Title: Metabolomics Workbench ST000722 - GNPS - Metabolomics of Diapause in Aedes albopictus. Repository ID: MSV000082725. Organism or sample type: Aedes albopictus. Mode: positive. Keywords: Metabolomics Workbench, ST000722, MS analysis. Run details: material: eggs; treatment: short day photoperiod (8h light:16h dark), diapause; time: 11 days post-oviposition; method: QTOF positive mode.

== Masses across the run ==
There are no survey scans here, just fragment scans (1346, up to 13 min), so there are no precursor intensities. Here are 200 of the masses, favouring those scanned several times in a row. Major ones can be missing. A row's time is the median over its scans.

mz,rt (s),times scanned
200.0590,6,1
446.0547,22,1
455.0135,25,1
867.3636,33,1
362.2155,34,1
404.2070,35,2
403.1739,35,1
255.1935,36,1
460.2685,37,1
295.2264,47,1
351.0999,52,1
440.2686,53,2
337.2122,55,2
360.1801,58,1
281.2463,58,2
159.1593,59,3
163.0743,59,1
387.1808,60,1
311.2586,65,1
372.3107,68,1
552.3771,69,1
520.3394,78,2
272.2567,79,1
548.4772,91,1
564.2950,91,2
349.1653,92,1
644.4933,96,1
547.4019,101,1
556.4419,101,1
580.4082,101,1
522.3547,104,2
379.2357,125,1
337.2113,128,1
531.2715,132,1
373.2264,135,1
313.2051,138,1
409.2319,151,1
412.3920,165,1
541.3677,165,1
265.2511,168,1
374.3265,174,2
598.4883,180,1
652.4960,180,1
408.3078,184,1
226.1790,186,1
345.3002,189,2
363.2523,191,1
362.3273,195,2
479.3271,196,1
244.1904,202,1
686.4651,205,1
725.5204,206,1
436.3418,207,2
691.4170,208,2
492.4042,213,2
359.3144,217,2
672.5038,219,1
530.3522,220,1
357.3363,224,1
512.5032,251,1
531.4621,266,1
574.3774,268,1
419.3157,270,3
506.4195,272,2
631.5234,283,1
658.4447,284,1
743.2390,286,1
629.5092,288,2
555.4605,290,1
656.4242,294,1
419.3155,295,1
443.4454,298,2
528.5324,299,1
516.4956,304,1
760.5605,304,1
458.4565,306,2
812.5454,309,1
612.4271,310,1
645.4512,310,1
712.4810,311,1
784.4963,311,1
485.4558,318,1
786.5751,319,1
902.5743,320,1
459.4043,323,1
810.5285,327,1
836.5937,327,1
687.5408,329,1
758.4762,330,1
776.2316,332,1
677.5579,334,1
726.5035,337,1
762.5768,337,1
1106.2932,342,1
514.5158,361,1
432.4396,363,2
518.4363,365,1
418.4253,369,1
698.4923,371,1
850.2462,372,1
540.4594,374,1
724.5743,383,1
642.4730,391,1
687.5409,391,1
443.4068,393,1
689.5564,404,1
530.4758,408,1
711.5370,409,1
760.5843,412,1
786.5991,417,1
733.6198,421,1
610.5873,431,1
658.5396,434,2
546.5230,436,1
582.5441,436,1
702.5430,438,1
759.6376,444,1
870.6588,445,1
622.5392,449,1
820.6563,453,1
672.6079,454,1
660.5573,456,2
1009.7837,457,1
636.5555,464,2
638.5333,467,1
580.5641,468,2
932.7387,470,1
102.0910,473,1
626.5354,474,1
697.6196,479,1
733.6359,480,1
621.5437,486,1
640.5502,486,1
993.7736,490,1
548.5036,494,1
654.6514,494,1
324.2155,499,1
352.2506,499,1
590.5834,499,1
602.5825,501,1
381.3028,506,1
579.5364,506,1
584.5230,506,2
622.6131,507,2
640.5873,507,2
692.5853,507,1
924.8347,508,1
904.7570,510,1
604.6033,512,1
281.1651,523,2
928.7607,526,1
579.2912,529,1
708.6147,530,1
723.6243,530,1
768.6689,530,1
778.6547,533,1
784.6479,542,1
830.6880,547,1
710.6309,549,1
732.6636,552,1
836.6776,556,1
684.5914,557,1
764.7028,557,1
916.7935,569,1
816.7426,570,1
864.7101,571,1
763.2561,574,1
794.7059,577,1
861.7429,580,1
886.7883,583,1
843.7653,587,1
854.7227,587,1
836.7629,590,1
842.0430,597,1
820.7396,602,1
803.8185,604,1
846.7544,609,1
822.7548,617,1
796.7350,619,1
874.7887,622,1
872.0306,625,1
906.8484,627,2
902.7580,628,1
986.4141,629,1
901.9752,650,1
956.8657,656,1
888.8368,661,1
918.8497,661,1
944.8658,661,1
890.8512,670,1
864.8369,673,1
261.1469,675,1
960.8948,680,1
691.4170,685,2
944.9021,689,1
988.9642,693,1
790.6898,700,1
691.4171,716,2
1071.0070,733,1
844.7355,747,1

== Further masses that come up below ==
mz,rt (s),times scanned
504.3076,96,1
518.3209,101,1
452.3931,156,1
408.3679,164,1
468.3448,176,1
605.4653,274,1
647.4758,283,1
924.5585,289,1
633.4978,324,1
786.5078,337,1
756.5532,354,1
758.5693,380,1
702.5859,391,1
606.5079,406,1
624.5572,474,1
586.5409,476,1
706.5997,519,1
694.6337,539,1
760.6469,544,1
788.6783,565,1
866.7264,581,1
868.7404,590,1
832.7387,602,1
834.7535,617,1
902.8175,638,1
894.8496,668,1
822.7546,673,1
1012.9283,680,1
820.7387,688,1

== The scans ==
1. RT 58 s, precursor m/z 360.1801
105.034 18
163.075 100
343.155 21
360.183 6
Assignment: [M+NH4]+ of C20H22O5; a weak lead is Di(propylene glycol) dibenzoate, CC(COCC(C)OC(=O)c1ccccc1)OC(=O)c1ccccc1 or something close to it. (p = 0.58).
Chance of each structure for C20H22O5 [M+NH4]+:
0.40 Di(propylene glycol) dibenzoate, CC(COCC(C)OC(=O)c1ccccc1)OC(=O)c1ccccc1
0.08 3-(3-benzoyloxypropoxy)propyl benzoate, O=C(OCCCOCCCOC(=O)c1ccccc1)c1ccccc1
0.04 2-(2-benzoyloxypropoxy)propyl benzoate, CC(COC(=O)c1ccccc1)OCC(C)OC(=O)c1ccccc1
0.03 2-(1-benzoyloxypropan-2-yloxy)propyl benzoate, CC(COC(=O)c1ccccc1)OC(C)COC(=O)c1ccccc1
0.45 none of these
Peaks:
m/z 105.034 C7H5O+
m/z 163.075 C10H11O2+
m/z 343.155 C20H23O5+
m/z 360.183 C20H26NO5+ precursor

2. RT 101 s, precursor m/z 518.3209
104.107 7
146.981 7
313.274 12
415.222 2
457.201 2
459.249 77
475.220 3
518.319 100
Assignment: Tentatively the lipid LPC 16:0 (C24H50NO7P, [M+Na]+). (p = 0.61).
Peaks:
m/z 104.107 C5H14NO+
m/z 146.981 C2H5NaO4P+
m/z 313.274 C19H37O3+
m/z 459.249 C21H41NaO7P+
m/z 518.319 C24H50NNaO7P+ precursor

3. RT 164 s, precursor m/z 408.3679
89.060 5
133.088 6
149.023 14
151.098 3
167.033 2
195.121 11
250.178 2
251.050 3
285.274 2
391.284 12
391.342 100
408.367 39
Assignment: [M+NH4]+ of C22H46O5; a weak lead is 2-[2-[2-(2-tetradecoxyethoxy)ethoxy]ethoxy]ethanol, CCCCCCCCCCCCCCOCCOCCOCCOCCO or something close to it. (p = 0.62). Class: Organooxygen compounds.
Peaks:
m/z 195.121 C8H19O5+
m/z 391.342 C22H47O5+
m/z 408.367 C22H50NO5+ precursor

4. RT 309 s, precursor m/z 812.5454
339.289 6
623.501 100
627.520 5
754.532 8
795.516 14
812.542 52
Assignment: Level 3: PG 38:6 | C44H75O10P | [M+NH4]+.
Peaks:
m/z 339.289 C21H39O3+
m/z 627.520 C37H71O7+
m/z 754.532 C42H77NO8P+
m/z 795.516 C44H76O10P+
m/z 812.542 C44H79NO10P+ precursor

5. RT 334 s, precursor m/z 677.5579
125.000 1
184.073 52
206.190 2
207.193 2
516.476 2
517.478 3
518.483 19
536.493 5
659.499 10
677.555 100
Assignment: Lipid: SM 32:0;O2 (C37H77N2O6P, [M+H]+).
Peaks:
m/z 184.073 C5H15NO4P+
m/z 206.190 C14H24N+
m/z 516.476 C34H62NO2+
m/z 677.555 C37H78N2O6P+ precursor

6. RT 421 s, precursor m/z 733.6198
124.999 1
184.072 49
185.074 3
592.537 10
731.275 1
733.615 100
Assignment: Lipid: SM 36:0;O2 (C41H85N2O6P, [M+H]+).
Peaks:
m/z 184.072 C5H15NO4P+
m/z 733.615 C41H86N2O6P+ precursor

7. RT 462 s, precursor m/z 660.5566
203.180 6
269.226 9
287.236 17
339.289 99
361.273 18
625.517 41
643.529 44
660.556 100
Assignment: [M+NH4]+ of DG 18:1_20:4, C41H70O5 (rule-based lipid annotation).
Peaks:
m/z 203.180 C15H23+
m/z 269.226 C20H29+
m/z 287.236 C20H31O+
m/z 339.289 C21H39O3+
m/z 361.273 C23H37O3+
m/z 625.517 C41H69O4+
m/z 643.529 C41H71O5+
m/z 660.556 C41H74NO5+ precursor

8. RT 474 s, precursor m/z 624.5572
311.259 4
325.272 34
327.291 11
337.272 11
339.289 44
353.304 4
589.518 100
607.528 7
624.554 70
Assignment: Fragments are those of a diacylglycerol. Mass fits DG 17:1_18:1, C38H70O5, as [M+NH4]+.
Peaks:
m/z 325.272 C20H37O3+
m/z 327.291 C23H37N+•
m/z 337.272 C21H37O3+
m/z 339.289 C21H39O3+
m/z 353.304 C22H41O3+
m/z 589.518 C38H69O4+
m/z 607.528 C38H71O5+
m/z 624.554 C38H74NO5+ precursor

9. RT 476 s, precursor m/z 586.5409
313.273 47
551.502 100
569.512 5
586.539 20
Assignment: The fragments point to diacylglycerol: DG 16:0_16:0, C35H68O5, [M+NH4]+.
Peaks:
m/z 313.273 C19H37O3+
m/z 551.502 C35H67O4+
m/z 569.512 C35H69O5+
m/z 586.539 C35H72NO5+ precursor

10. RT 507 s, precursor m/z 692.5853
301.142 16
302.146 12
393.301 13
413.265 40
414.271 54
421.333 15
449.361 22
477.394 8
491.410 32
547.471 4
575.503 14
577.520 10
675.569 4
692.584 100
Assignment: triacylglycerol; TG 39:3; C42H74O6; [M+NH4]+. Sum composition; the individual chains are not resolved.
Peaks:
m/z 301.142 C18H21O4+
m/z 393.301 C24H41O4+
m/z 421.333 C26H45O4+
m/z 449.361 C28H49O4+
m/z 477.394 C30H53O4+
m/z 491.410 C31H55O4+
m/z 547.471 C35H63O4+
m/z 575.503 C37H67O4+
m/z 692.584 C42H78NO6+ precursor

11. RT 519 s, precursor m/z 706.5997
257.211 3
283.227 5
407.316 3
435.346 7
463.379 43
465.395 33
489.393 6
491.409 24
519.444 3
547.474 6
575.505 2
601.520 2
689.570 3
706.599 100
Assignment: Lipid: TG 40:3 (C43H76O6, [M+NH4]+). Only the total of carbons and double bonds is known.
Peaks:
m/z 257.211 C15H29O3+
m/z 283.227 C17H31O3+
m/z 407.316 C25H43O4+
m/z 435.346 C27H47O4+
m/z 463.379 C29H51O4+
m/z 465.395 C29H53O4+
m/z 489.393 C31H53O4+
m/z 491.409 C31H55O4+
m/z 547.474 C35H63O4+
m/z 689.570 C43H77O6+
m/z 706.599 C43H80NO6+ precursor

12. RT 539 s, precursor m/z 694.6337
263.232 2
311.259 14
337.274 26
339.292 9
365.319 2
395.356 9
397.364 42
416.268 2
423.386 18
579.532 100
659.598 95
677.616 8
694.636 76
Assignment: [M+NH4]+ of DG 40:2, C43H80O5 (rule-based lipid annotation).
Peaks:
m/z 311.259 C19H35O3+
m/z 337.274 C21H37O3+
m/z 397.364 C25H49O3+
m/z 579.532 C37H71O4+
m/z 659.598 C43H79O4+
m/z 694.636 C43H84NO5+ precursor

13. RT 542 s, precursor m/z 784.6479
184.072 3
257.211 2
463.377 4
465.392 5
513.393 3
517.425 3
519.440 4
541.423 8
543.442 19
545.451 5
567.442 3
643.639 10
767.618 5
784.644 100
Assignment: triacylglycerol; TG 46:6; C49H82O6; [M+NH4]+.
Peaks:
m/z 257.211 C15H29O3+
m/z 463.377 C29H51O4+
m/z 465.392 C29H53O4+
m/z 513.393 C33H53O4+
m/z 517.425 C33H57O4+
m/z 519.440 C33H59O4+
m/z 541.423 C35H57O4+
m/z 543.442 C35H59O4+
m/z 567.442 C37H59O4+
m/z 643.639 C44H83O2+
m/z 767.618 C49H83O6+
m/z 784.644 C49H86NO6+ precursor

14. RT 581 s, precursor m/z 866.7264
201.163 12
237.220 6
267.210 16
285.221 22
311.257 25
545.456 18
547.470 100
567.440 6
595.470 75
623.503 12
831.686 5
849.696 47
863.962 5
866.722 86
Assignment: [M+NH4]+ of TG 52:7, C55H92O6 (rule-based lipid annotation).
Peaks:
m/z 201.163 C15H21+
m/z 237.220 C16H29O+
m/z 267.210 C20H27+
m/z 285.221 C20H29O+
m/z 311.257 C19H35O3+
m/z 545.456 C35H61O4+
m/z 547.470 C35H63O4+
m/z 567.440 C37H59O4+
m/z 595.470 C39H63O4+
m/z 623.503 C41H67O4+
m/z 831.686 C55H91O5+
m/z 849.696 C55H93O6+
m/z 866.722 C55H96NO6+ precursor

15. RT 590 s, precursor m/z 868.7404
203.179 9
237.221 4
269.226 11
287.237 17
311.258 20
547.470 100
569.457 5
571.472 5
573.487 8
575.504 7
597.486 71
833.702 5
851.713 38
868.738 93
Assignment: Level 3: TG 52:6 | C55H94O6 | [M+NH4]+.
Peaks:
m/z 203.179 C15H23+
m/z 237.221 C16H29O+
m/z 269.226 C20H29+
m/z 287.237 C20H31O+
m/z 311.258 C19H35O3+
m/z 547.470 C35H63O4+
m/z 569.457 C37H61O4+
m/z 571.472 C37H63O4+
m/z 573.487 C37H65O4+
m/z 575.504 C37H67O4+
m/z 597.486 C39H65O4+
m/z 833.702 C55H93O5+
m/z 851.713 C55H95O6+
m/z 868.738 C55H98NO6+ precursor

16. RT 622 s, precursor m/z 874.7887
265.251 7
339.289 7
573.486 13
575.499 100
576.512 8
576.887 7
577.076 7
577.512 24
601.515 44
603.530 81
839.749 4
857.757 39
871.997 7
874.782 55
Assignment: [M+NH4]+ of TG 52:3, C55H100O6 (rule-based lipid annotation).
Peaks:
m/z 265.251 C18H33O+
m/z 339.289 C21H39O3+
m/z 573.486 C37H65O4+
m/z 575.499 C37H67O4+
m/z 601.515 C39H69O4+
m/z 603.530 C39H71O4+
m/z 839.749 C55H99O5+
m/z 857.757 C55H101O6+
m/z 874.782 C55H104NO6+ precursor

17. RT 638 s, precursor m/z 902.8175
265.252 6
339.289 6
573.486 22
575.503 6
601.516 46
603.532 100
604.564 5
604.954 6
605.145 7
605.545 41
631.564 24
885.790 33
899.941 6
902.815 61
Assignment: triacylglycerol; TG 54:3; C57H104O6; [M+NH4]+.
Peaks:
m/z 265.252 C18H33O+
m/z 339.289 C21H39O3+
m/z 573.486 C37H65O4+
m/z 575.503 C37H67O4+
m/z 601.516 C39H69O4+
m/z 603.532 C39H71O4+
m/z 604.564 C39H74NO3+
m/z 605.545 C39H73O4+
m/z 631.564 C41H75O4+
m/z 885.790 C57H105O6+
m/z 902.815 C57H108NO6+ precursor

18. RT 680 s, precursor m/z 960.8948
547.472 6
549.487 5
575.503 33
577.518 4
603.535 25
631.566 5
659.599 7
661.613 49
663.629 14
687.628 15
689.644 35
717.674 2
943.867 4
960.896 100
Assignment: Level 3: TG 58:2 | C61H114O6 | [M+NH4]+.
Peaks:
m/z 547.472 C35H63O4+
m/z 549.487 C35H65O4+
m/z 575.503 C37H67O4+
m/z 577.518 C37H69O4+
m/z 603.535 C39H71O4+
m/z 631.566 C41H75O4+
m/z 659.599 C43H79O4+
m/z 661.613 C43H81O4+
m/z 663.629 C43H83O4+
m/z 687.628 C45H83O4+
m/z 689.644 C45H85O4+
m/z 717.674 C47H89O4+
m/z 943.867 C61H115O6+
m/z 960.896 C61H118NO6+ precursor

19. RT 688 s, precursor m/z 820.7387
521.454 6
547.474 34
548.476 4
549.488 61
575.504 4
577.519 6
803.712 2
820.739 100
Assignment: Lipid: TG 48:2 (C51H94O6, [M+NH4]+).
Peaks:
m/z 521.454 C33H61O4+
m/z 547.474 C35H63O4+
m/z 549.488 C35H65O4+
m/z 575.504 C37H67O4+
m/z 577.519 C37H69O4+
m/z 820.739 C51H98NO6+ precursor

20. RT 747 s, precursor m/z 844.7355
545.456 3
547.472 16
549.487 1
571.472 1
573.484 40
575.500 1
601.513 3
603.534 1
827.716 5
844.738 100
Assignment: Level 3: TG 50:4 | C53H94O6 | [M+NH4]+.
Peaks:
m/z 545.456 C35H61O4+
m/z 547.472 C35H63O4+
m/z 573.484 C37H65O4+
m/z 827.716 C53H95O6+
m/z 844.738 C53H98NO6+ precursor

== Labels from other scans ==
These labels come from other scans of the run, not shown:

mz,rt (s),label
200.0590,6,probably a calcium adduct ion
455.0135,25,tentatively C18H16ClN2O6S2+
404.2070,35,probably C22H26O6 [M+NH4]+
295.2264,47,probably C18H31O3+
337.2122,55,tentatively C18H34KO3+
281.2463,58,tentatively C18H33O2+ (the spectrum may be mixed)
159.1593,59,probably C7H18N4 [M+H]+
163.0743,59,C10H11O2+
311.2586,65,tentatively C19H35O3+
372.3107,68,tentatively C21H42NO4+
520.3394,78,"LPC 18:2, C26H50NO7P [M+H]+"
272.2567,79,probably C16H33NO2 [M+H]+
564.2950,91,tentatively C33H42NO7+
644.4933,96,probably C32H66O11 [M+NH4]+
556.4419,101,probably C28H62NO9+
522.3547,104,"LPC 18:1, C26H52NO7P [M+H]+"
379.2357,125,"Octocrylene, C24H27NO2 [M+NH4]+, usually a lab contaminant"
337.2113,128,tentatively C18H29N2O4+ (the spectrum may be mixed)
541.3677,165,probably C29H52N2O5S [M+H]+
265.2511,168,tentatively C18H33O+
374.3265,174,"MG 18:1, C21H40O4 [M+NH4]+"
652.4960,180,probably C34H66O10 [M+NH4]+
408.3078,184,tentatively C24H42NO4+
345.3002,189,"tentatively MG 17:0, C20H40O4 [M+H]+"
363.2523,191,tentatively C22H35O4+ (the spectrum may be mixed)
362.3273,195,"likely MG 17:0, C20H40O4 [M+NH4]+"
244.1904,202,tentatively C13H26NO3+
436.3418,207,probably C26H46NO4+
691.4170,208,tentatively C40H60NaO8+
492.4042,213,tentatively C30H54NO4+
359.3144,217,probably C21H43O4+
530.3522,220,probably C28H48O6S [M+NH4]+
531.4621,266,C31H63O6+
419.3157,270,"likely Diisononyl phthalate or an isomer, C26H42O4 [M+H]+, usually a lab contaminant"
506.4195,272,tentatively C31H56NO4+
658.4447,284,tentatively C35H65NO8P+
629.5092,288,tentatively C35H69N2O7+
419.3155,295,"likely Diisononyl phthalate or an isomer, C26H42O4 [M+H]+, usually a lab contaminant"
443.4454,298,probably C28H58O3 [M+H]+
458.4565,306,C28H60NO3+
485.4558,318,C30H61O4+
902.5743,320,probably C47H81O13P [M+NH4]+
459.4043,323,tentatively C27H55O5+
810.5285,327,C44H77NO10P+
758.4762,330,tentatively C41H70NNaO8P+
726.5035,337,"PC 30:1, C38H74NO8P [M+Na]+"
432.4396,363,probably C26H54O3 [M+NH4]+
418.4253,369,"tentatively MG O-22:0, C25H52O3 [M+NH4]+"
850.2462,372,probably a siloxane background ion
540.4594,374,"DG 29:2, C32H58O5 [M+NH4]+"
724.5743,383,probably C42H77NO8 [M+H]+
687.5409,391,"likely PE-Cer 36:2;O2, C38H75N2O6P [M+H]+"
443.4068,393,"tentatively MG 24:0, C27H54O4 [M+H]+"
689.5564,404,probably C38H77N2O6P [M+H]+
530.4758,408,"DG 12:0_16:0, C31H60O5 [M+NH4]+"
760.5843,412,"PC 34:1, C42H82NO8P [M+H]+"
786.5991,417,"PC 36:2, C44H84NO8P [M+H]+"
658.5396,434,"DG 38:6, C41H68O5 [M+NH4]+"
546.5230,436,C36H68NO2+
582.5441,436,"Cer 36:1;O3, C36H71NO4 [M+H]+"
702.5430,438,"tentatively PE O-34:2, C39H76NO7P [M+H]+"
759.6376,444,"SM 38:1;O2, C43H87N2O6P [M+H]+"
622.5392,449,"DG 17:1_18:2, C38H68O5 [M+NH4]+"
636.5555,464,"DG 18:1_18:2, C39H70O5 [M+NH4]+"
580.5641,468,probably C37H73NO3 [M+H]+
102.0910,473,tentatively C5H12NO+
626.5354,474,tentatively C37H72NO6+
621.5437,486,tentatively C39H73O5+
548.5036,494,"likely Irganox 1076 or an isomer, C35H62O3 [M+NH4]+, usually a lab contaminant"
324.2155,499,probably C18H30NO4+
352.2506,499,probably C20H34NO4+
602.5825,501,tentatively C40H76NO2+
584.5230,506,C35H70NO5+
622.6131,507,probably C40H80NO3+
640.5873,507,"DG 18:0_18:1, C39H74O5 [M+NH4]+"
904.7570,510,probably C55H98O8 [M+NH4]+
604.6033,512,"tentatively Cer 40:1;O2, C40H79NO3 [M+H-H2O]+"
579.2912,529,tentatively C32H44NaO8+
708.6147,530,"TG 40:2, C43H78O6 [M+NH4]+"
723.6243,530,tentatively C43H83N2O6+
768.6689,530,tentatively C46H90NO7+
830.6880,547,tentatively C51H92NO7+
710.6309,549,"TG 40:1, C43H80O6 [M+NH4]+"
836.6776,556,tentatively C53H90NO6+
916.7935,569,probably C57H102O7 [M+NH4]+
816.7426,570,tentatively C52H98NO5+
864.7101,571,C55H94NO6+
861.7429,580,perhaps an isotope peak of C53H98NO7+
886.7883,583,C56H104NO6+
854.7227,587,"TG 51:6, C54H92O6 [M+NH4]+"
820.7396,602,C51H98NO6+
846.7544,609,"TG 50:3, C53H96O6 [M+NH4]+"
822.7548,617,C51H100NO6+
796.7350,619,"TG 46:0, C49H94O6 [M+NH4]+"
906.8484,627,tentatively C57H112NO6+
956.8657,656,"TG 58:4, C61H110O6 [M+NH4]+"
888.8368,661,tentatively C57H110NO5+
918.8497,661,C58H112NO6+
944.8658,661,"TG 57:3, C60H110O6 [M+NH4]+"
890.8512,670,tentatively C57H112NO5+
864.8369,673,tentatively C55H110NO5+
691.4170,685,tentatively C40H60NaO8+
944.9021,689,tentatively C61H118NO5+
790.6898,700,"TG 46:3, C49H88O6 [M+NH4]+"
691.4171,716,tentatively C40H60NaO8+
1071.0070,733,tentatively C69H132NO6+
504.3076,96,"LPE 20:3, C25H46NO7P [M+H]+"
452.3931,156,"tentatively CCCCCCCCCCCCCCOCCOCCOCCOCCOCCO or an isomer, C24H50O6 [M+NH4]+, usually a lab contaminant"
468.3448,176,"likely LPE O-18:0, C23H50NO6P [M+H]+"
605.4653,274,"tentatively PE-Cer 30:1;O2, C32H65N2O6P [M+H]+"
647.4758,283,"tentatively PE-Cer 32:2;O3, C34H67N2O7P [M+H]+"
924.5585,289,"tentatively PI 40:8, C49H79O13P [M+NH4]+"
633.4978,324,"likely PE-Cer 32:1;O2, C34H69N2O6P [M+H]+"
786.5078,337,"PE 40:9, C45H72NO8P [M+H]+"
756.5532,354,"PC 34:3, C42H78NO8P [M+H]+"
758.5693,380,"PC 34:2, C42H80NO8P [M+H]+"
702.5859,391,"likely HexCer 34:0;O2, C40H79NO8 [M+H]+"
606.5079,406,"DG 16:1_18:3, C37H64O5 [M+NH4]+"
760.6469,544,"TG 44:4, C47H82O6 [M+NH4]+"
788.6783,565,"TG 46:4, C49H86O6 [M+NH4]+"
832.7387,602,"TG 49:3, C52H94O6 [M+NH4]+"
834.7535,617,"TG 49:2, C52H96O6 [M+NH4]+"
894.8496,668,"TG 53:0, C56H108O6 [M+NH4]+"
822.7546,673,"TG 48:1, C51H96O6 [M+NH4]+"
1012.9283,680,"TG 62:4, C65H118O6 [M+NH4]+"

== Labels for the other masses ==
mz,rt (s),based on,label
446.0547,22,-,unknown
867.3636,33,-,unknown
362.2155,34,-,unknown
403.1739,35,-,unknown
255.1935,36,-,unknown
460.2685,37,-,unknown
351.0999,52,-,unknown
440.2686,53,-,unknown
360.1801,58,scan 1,"tentatively Di(propylene glycol) dibenzoate or an isomer, C20H22O5 [M+NH4]+, usually a lab contaminant"
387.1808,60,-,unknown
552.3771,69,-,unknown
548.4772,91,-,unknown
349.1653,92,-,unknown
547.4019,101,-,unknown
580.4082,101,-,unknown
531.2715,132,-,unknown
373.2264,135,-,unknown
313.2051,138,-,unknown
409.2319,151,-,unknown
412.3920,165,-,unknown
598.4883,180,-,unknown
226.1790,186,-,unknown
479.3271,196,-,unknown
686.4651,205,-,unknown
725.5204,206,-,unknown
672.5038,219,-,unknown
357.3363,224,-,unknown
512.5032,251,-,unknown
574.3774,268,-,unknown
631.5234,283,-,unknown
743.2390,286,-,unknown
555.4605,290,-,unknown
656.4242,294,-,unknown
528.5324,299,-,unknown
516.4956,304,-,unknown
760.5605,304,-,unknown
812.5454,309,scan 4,"PG 38:6 or its isomer BMP, C44H75O10P [M+NH4]+"
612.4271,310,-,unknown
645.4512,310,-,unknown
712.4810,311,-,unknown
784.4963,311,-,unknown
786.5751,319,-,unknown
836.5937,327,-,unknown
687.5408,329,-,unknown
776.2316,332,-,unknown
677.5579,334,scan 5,"SM 32:0;O2, C37H77N2O6P [M+H]+"
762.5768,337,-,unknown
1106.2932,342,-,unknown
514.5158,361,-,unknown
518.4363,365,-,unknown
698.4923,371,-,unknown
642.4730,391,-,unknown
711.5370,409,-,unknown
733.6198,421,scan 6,"SM 36:0;O2, C41H85N2O6P [M+H]+"
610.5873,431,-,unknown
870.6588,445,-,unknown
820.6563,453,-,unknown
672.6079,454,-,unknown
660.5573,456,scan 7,"DG 18:1_20:4, C41H70O5 [M+NH4]+"
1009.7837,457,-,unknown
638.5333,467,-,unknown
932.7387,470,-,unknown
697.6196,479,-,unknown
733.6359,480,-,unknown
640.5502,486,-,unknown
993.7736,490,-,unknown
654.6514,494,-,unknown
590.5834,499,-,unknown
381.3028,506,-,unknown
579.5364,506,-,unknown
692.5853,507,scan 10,"TG 39:3, C42H74O6 [M+NH4]+"
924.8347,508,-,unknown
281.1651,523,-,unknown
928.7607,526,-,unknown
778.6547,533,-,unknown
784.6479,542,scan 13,"TG 46:6, C49H82O6 [M+NH4]+"
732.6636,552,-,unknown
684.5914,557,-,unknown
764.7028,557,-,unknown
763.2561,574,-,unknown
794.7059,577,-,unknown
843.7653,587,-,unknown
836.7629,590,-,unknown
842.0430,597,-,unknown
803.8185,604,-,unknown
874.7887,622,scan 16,"TG 52:3, C55H100O6 [M+NH4]+"
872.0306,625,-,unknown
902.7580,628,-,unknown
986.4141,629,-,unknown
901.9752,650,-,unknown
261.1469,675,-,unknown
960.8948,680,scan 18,"TG 58:2, C61H114O6 [M+NH4]+"
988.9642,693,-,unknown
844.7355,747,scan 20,"TG 50:4, C53H94O6 [M+NH4]+"
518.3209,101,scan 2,"tentatively LPC 16:0, C24H50NO7P [M+Na]+"
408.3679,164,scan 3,"tentatively 2-[2-[2-(2-tetradecoxyethoxy)ethoxy]ethoxy]ethanol or an isomer, C22H46O5 [M+NH4]+, usually a lab contaminant"
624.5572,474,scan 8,"DG 17:1_18:1, C38H70O5 [M+NH4]+"
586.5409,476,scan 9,"DG 16:0_16:0, C35H68O5 [M+NH4]+"
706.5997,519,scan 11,"TG 40:3, C43H76O6 [M+NH4]+"
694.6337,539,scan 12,"DG 40:2, C43H80O5 [M+NH4]+"
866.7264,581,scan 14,"TG 52:7, C55H92O6 [M+NH4]+"
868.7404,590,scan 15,"TG 52:6, C55H94O6 [M+NH4]+"
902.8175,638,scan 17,"TG 54:3, C57H104O6 [M+NH4]+"
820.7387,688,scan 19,"TG 48:2, C51H94O6 [M+NH4]+"

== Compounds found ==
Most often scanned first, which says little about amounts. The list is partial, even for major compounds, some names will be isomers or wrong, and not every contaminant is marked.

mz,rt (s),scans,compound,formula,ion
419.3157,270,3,"likely Diisononyl phthalate or an isomer, usually a lab contaminant",C26H42O4,[M+H]+
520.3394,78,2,LPC 18:2,C26H50NO7P,[M+H]+
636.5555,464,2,DG 18:1_18:2,C39H70O5,[M+NH4]+
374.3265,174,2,MG 18:1,C21H40O4,[M+NH4]+
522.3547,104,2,LPC 18:1,C26H52NO7P,[M+H]+
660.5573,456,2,DG 18:1_20:4,C41H70O5,[M+NH4]+
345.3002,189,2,tentatively MG 17:0,C20H40O4,[M+H]+
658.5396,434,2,DG 38:6,C41H68O5,[M+NH4]+
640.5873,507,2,DG 18:0_18:1,C39H74O5,[M+NH4]+
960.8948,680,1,TG 58:2,C61H114O6,[M+NH4]+
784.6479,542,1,TG 46:6,C49H82O6,[M+NH4]+
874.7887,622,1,TG 52:3,C55H100O6,[M+NH4]+
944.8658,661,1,TG 57:3,C60H110O6,[M+NH4]+
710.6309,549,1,TG 40:1,C43H80O6,[M+NH4]+
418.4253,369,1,tentatively MG O-22:0,C25H52O3,[M+NH4]+
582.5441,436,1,Cer 36:1;O3,C36H71NO4,[M+H]+
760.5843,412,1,PC 34:1,C42H82NO8P,[M+H]+
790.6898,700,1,TG 46:3,C49H88O6,[M+NH4]+
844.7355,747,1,TG 50:4,C53H94O6,[M+NH4]+
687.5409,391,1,likely PE-Cer 36:2;O2,C38H75N2O6P,[M+H]+
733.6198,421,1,SM 36:0;O2,C41H85N2O6P,[M+H]+
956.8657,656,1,TG 58:4,C61H110O6,[M+NH4]+
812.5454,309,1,PG 38:6 or its isomer BMP,C44H75O10P,[M+NH4]+
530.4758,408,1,DG 12:0_16:0,C31H60O5,[M+NH4]+
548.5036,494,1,"likely Irganox 1076 or an isomer, usually a lab contaminant",C35H62O3,[M+NH4]+
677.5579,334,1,SM 32:0;O2,C37H77N2O6P,[M+H]+
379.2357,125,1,"Octocrylene, usually a lab contaminant",C24H27NO2,[M+NH4]+
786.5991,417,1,PC 36:2,C44H84NO8P,[M+H]+
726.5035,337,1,PC 30:1,C38H74NO8P,[M+Na]+
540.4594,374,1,DG 29:2,C32H58O5,[M+NH4]+
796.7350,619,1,TG 46:0,C49H94O6,[M+NH4]+
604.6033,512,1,tentatively Cer 40:1;O2,C40H79NO3,[M+H-H2O]+
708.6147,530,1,TG 40:2,C43H78O6,[M+NH4]+
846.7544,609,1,TG 50:3,C53H96O6,[M+NH4]+
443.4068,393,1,tentatively MG 24:0,C27H54O4,[M+H]+
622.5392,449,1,DG 17:1_18:2,C38H68O5,[M+NH4]+
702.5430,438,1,tentatively PE O-34:2,C39H76NO7P,[M+H]+
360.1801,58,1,"tentatively Di(propylene glycol) dibenzoate or an isomer, usually a lab contaminant",C20H22O5,[M+NH4]+
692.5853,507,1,TG 39:3,C42H74O6,[M+NH4]+
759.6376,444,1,SM 38:1;O2,C43H87N2O6P,[M+H]+
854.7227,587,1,TG 51:6,C54H92O6,[M+NH4]+
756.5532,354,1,PC 34:3,C42H78NO8P,[M+H]+
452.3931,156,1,"tentatively CCCCCCCCCCCCCCOCCOCCOCCOCCOCCO or an isomer, usually a lab contaminant",C24H50O6,[M+NH4]+
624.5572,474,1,DG 17:1_18:1,C38H70O5,[M+NH4]+
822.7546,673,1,TG 48:1,C51H96O6,[M+NH4]+
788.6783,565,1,TG 46:4,C49H86O6,[M+NH4]+
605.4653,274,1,tentatively PE-Cer 30:1;O2,C32H65N2O6P,[M+H]+
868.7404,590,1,TG 52:6,C55H94O6,[M+NH4]+
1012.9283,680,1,TG 62:4,C65H118O6,[M+NH4]+
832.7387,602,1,TG 49:3,C52H94O6,[M+NH4]+
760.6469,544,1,TG 44:4,C47H82O6,[M+NH4]+
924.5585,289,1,tentatively PI 40:8,C49H79O13P,[M+NH4]+
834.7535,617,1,TG 49:2,C52H96O6,[M+NH4]+
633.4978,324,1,likely PE-Cer 32:1;O2,C34H69N2O6P,[M+H]+
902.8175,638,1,TG 54:3,C57H104O6,[M+NH4]+
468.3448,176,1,likely LPE O-18:0,C23H50NO6P,[M+H]+
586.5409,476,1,DG 16:0_16:0,C35H68O5,[M+NH4]+
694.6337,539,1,DG 40:2,C43H80O5,[M+NH4]+
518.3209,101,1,tentatively LPC 16:0,C24H50NO7P,[M+Na]+
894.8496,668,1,TG 53:0,C56H108O6,[M+NH4]+
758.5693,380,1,PC 34:2,C42H80NO8P,[M+H]+
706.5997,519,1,TG 40:3,C43H76O6,[M+NH4]+
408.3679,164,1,"tentatively 2-[2-[2-(2-tetradecoxyethoxy)ethoxy]ethoxy]ethanol or an isomer, usually a lab contaminant",C22H46O5,[M+NH4]+
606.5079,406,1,DG 16:1_18:3,C37H64O5,[M+NH4]+
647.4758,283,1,tentatively PE-Cer 32:2;O3,C34H67N2O7P,[M+H]+
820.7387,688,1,TG 48:2,C51H94O6,[M+NH4]+
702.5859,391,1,likely HexCer 34:0;O2,C40H79NO8,[M+H]+
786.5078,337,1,PE 40:9,C45H72NO8P,[M+H]+
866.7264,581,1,TG 52:7,C55H92O6,[M+NH4]+
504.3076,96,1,LPE 20:3,C25H46NO7P,[M+H]+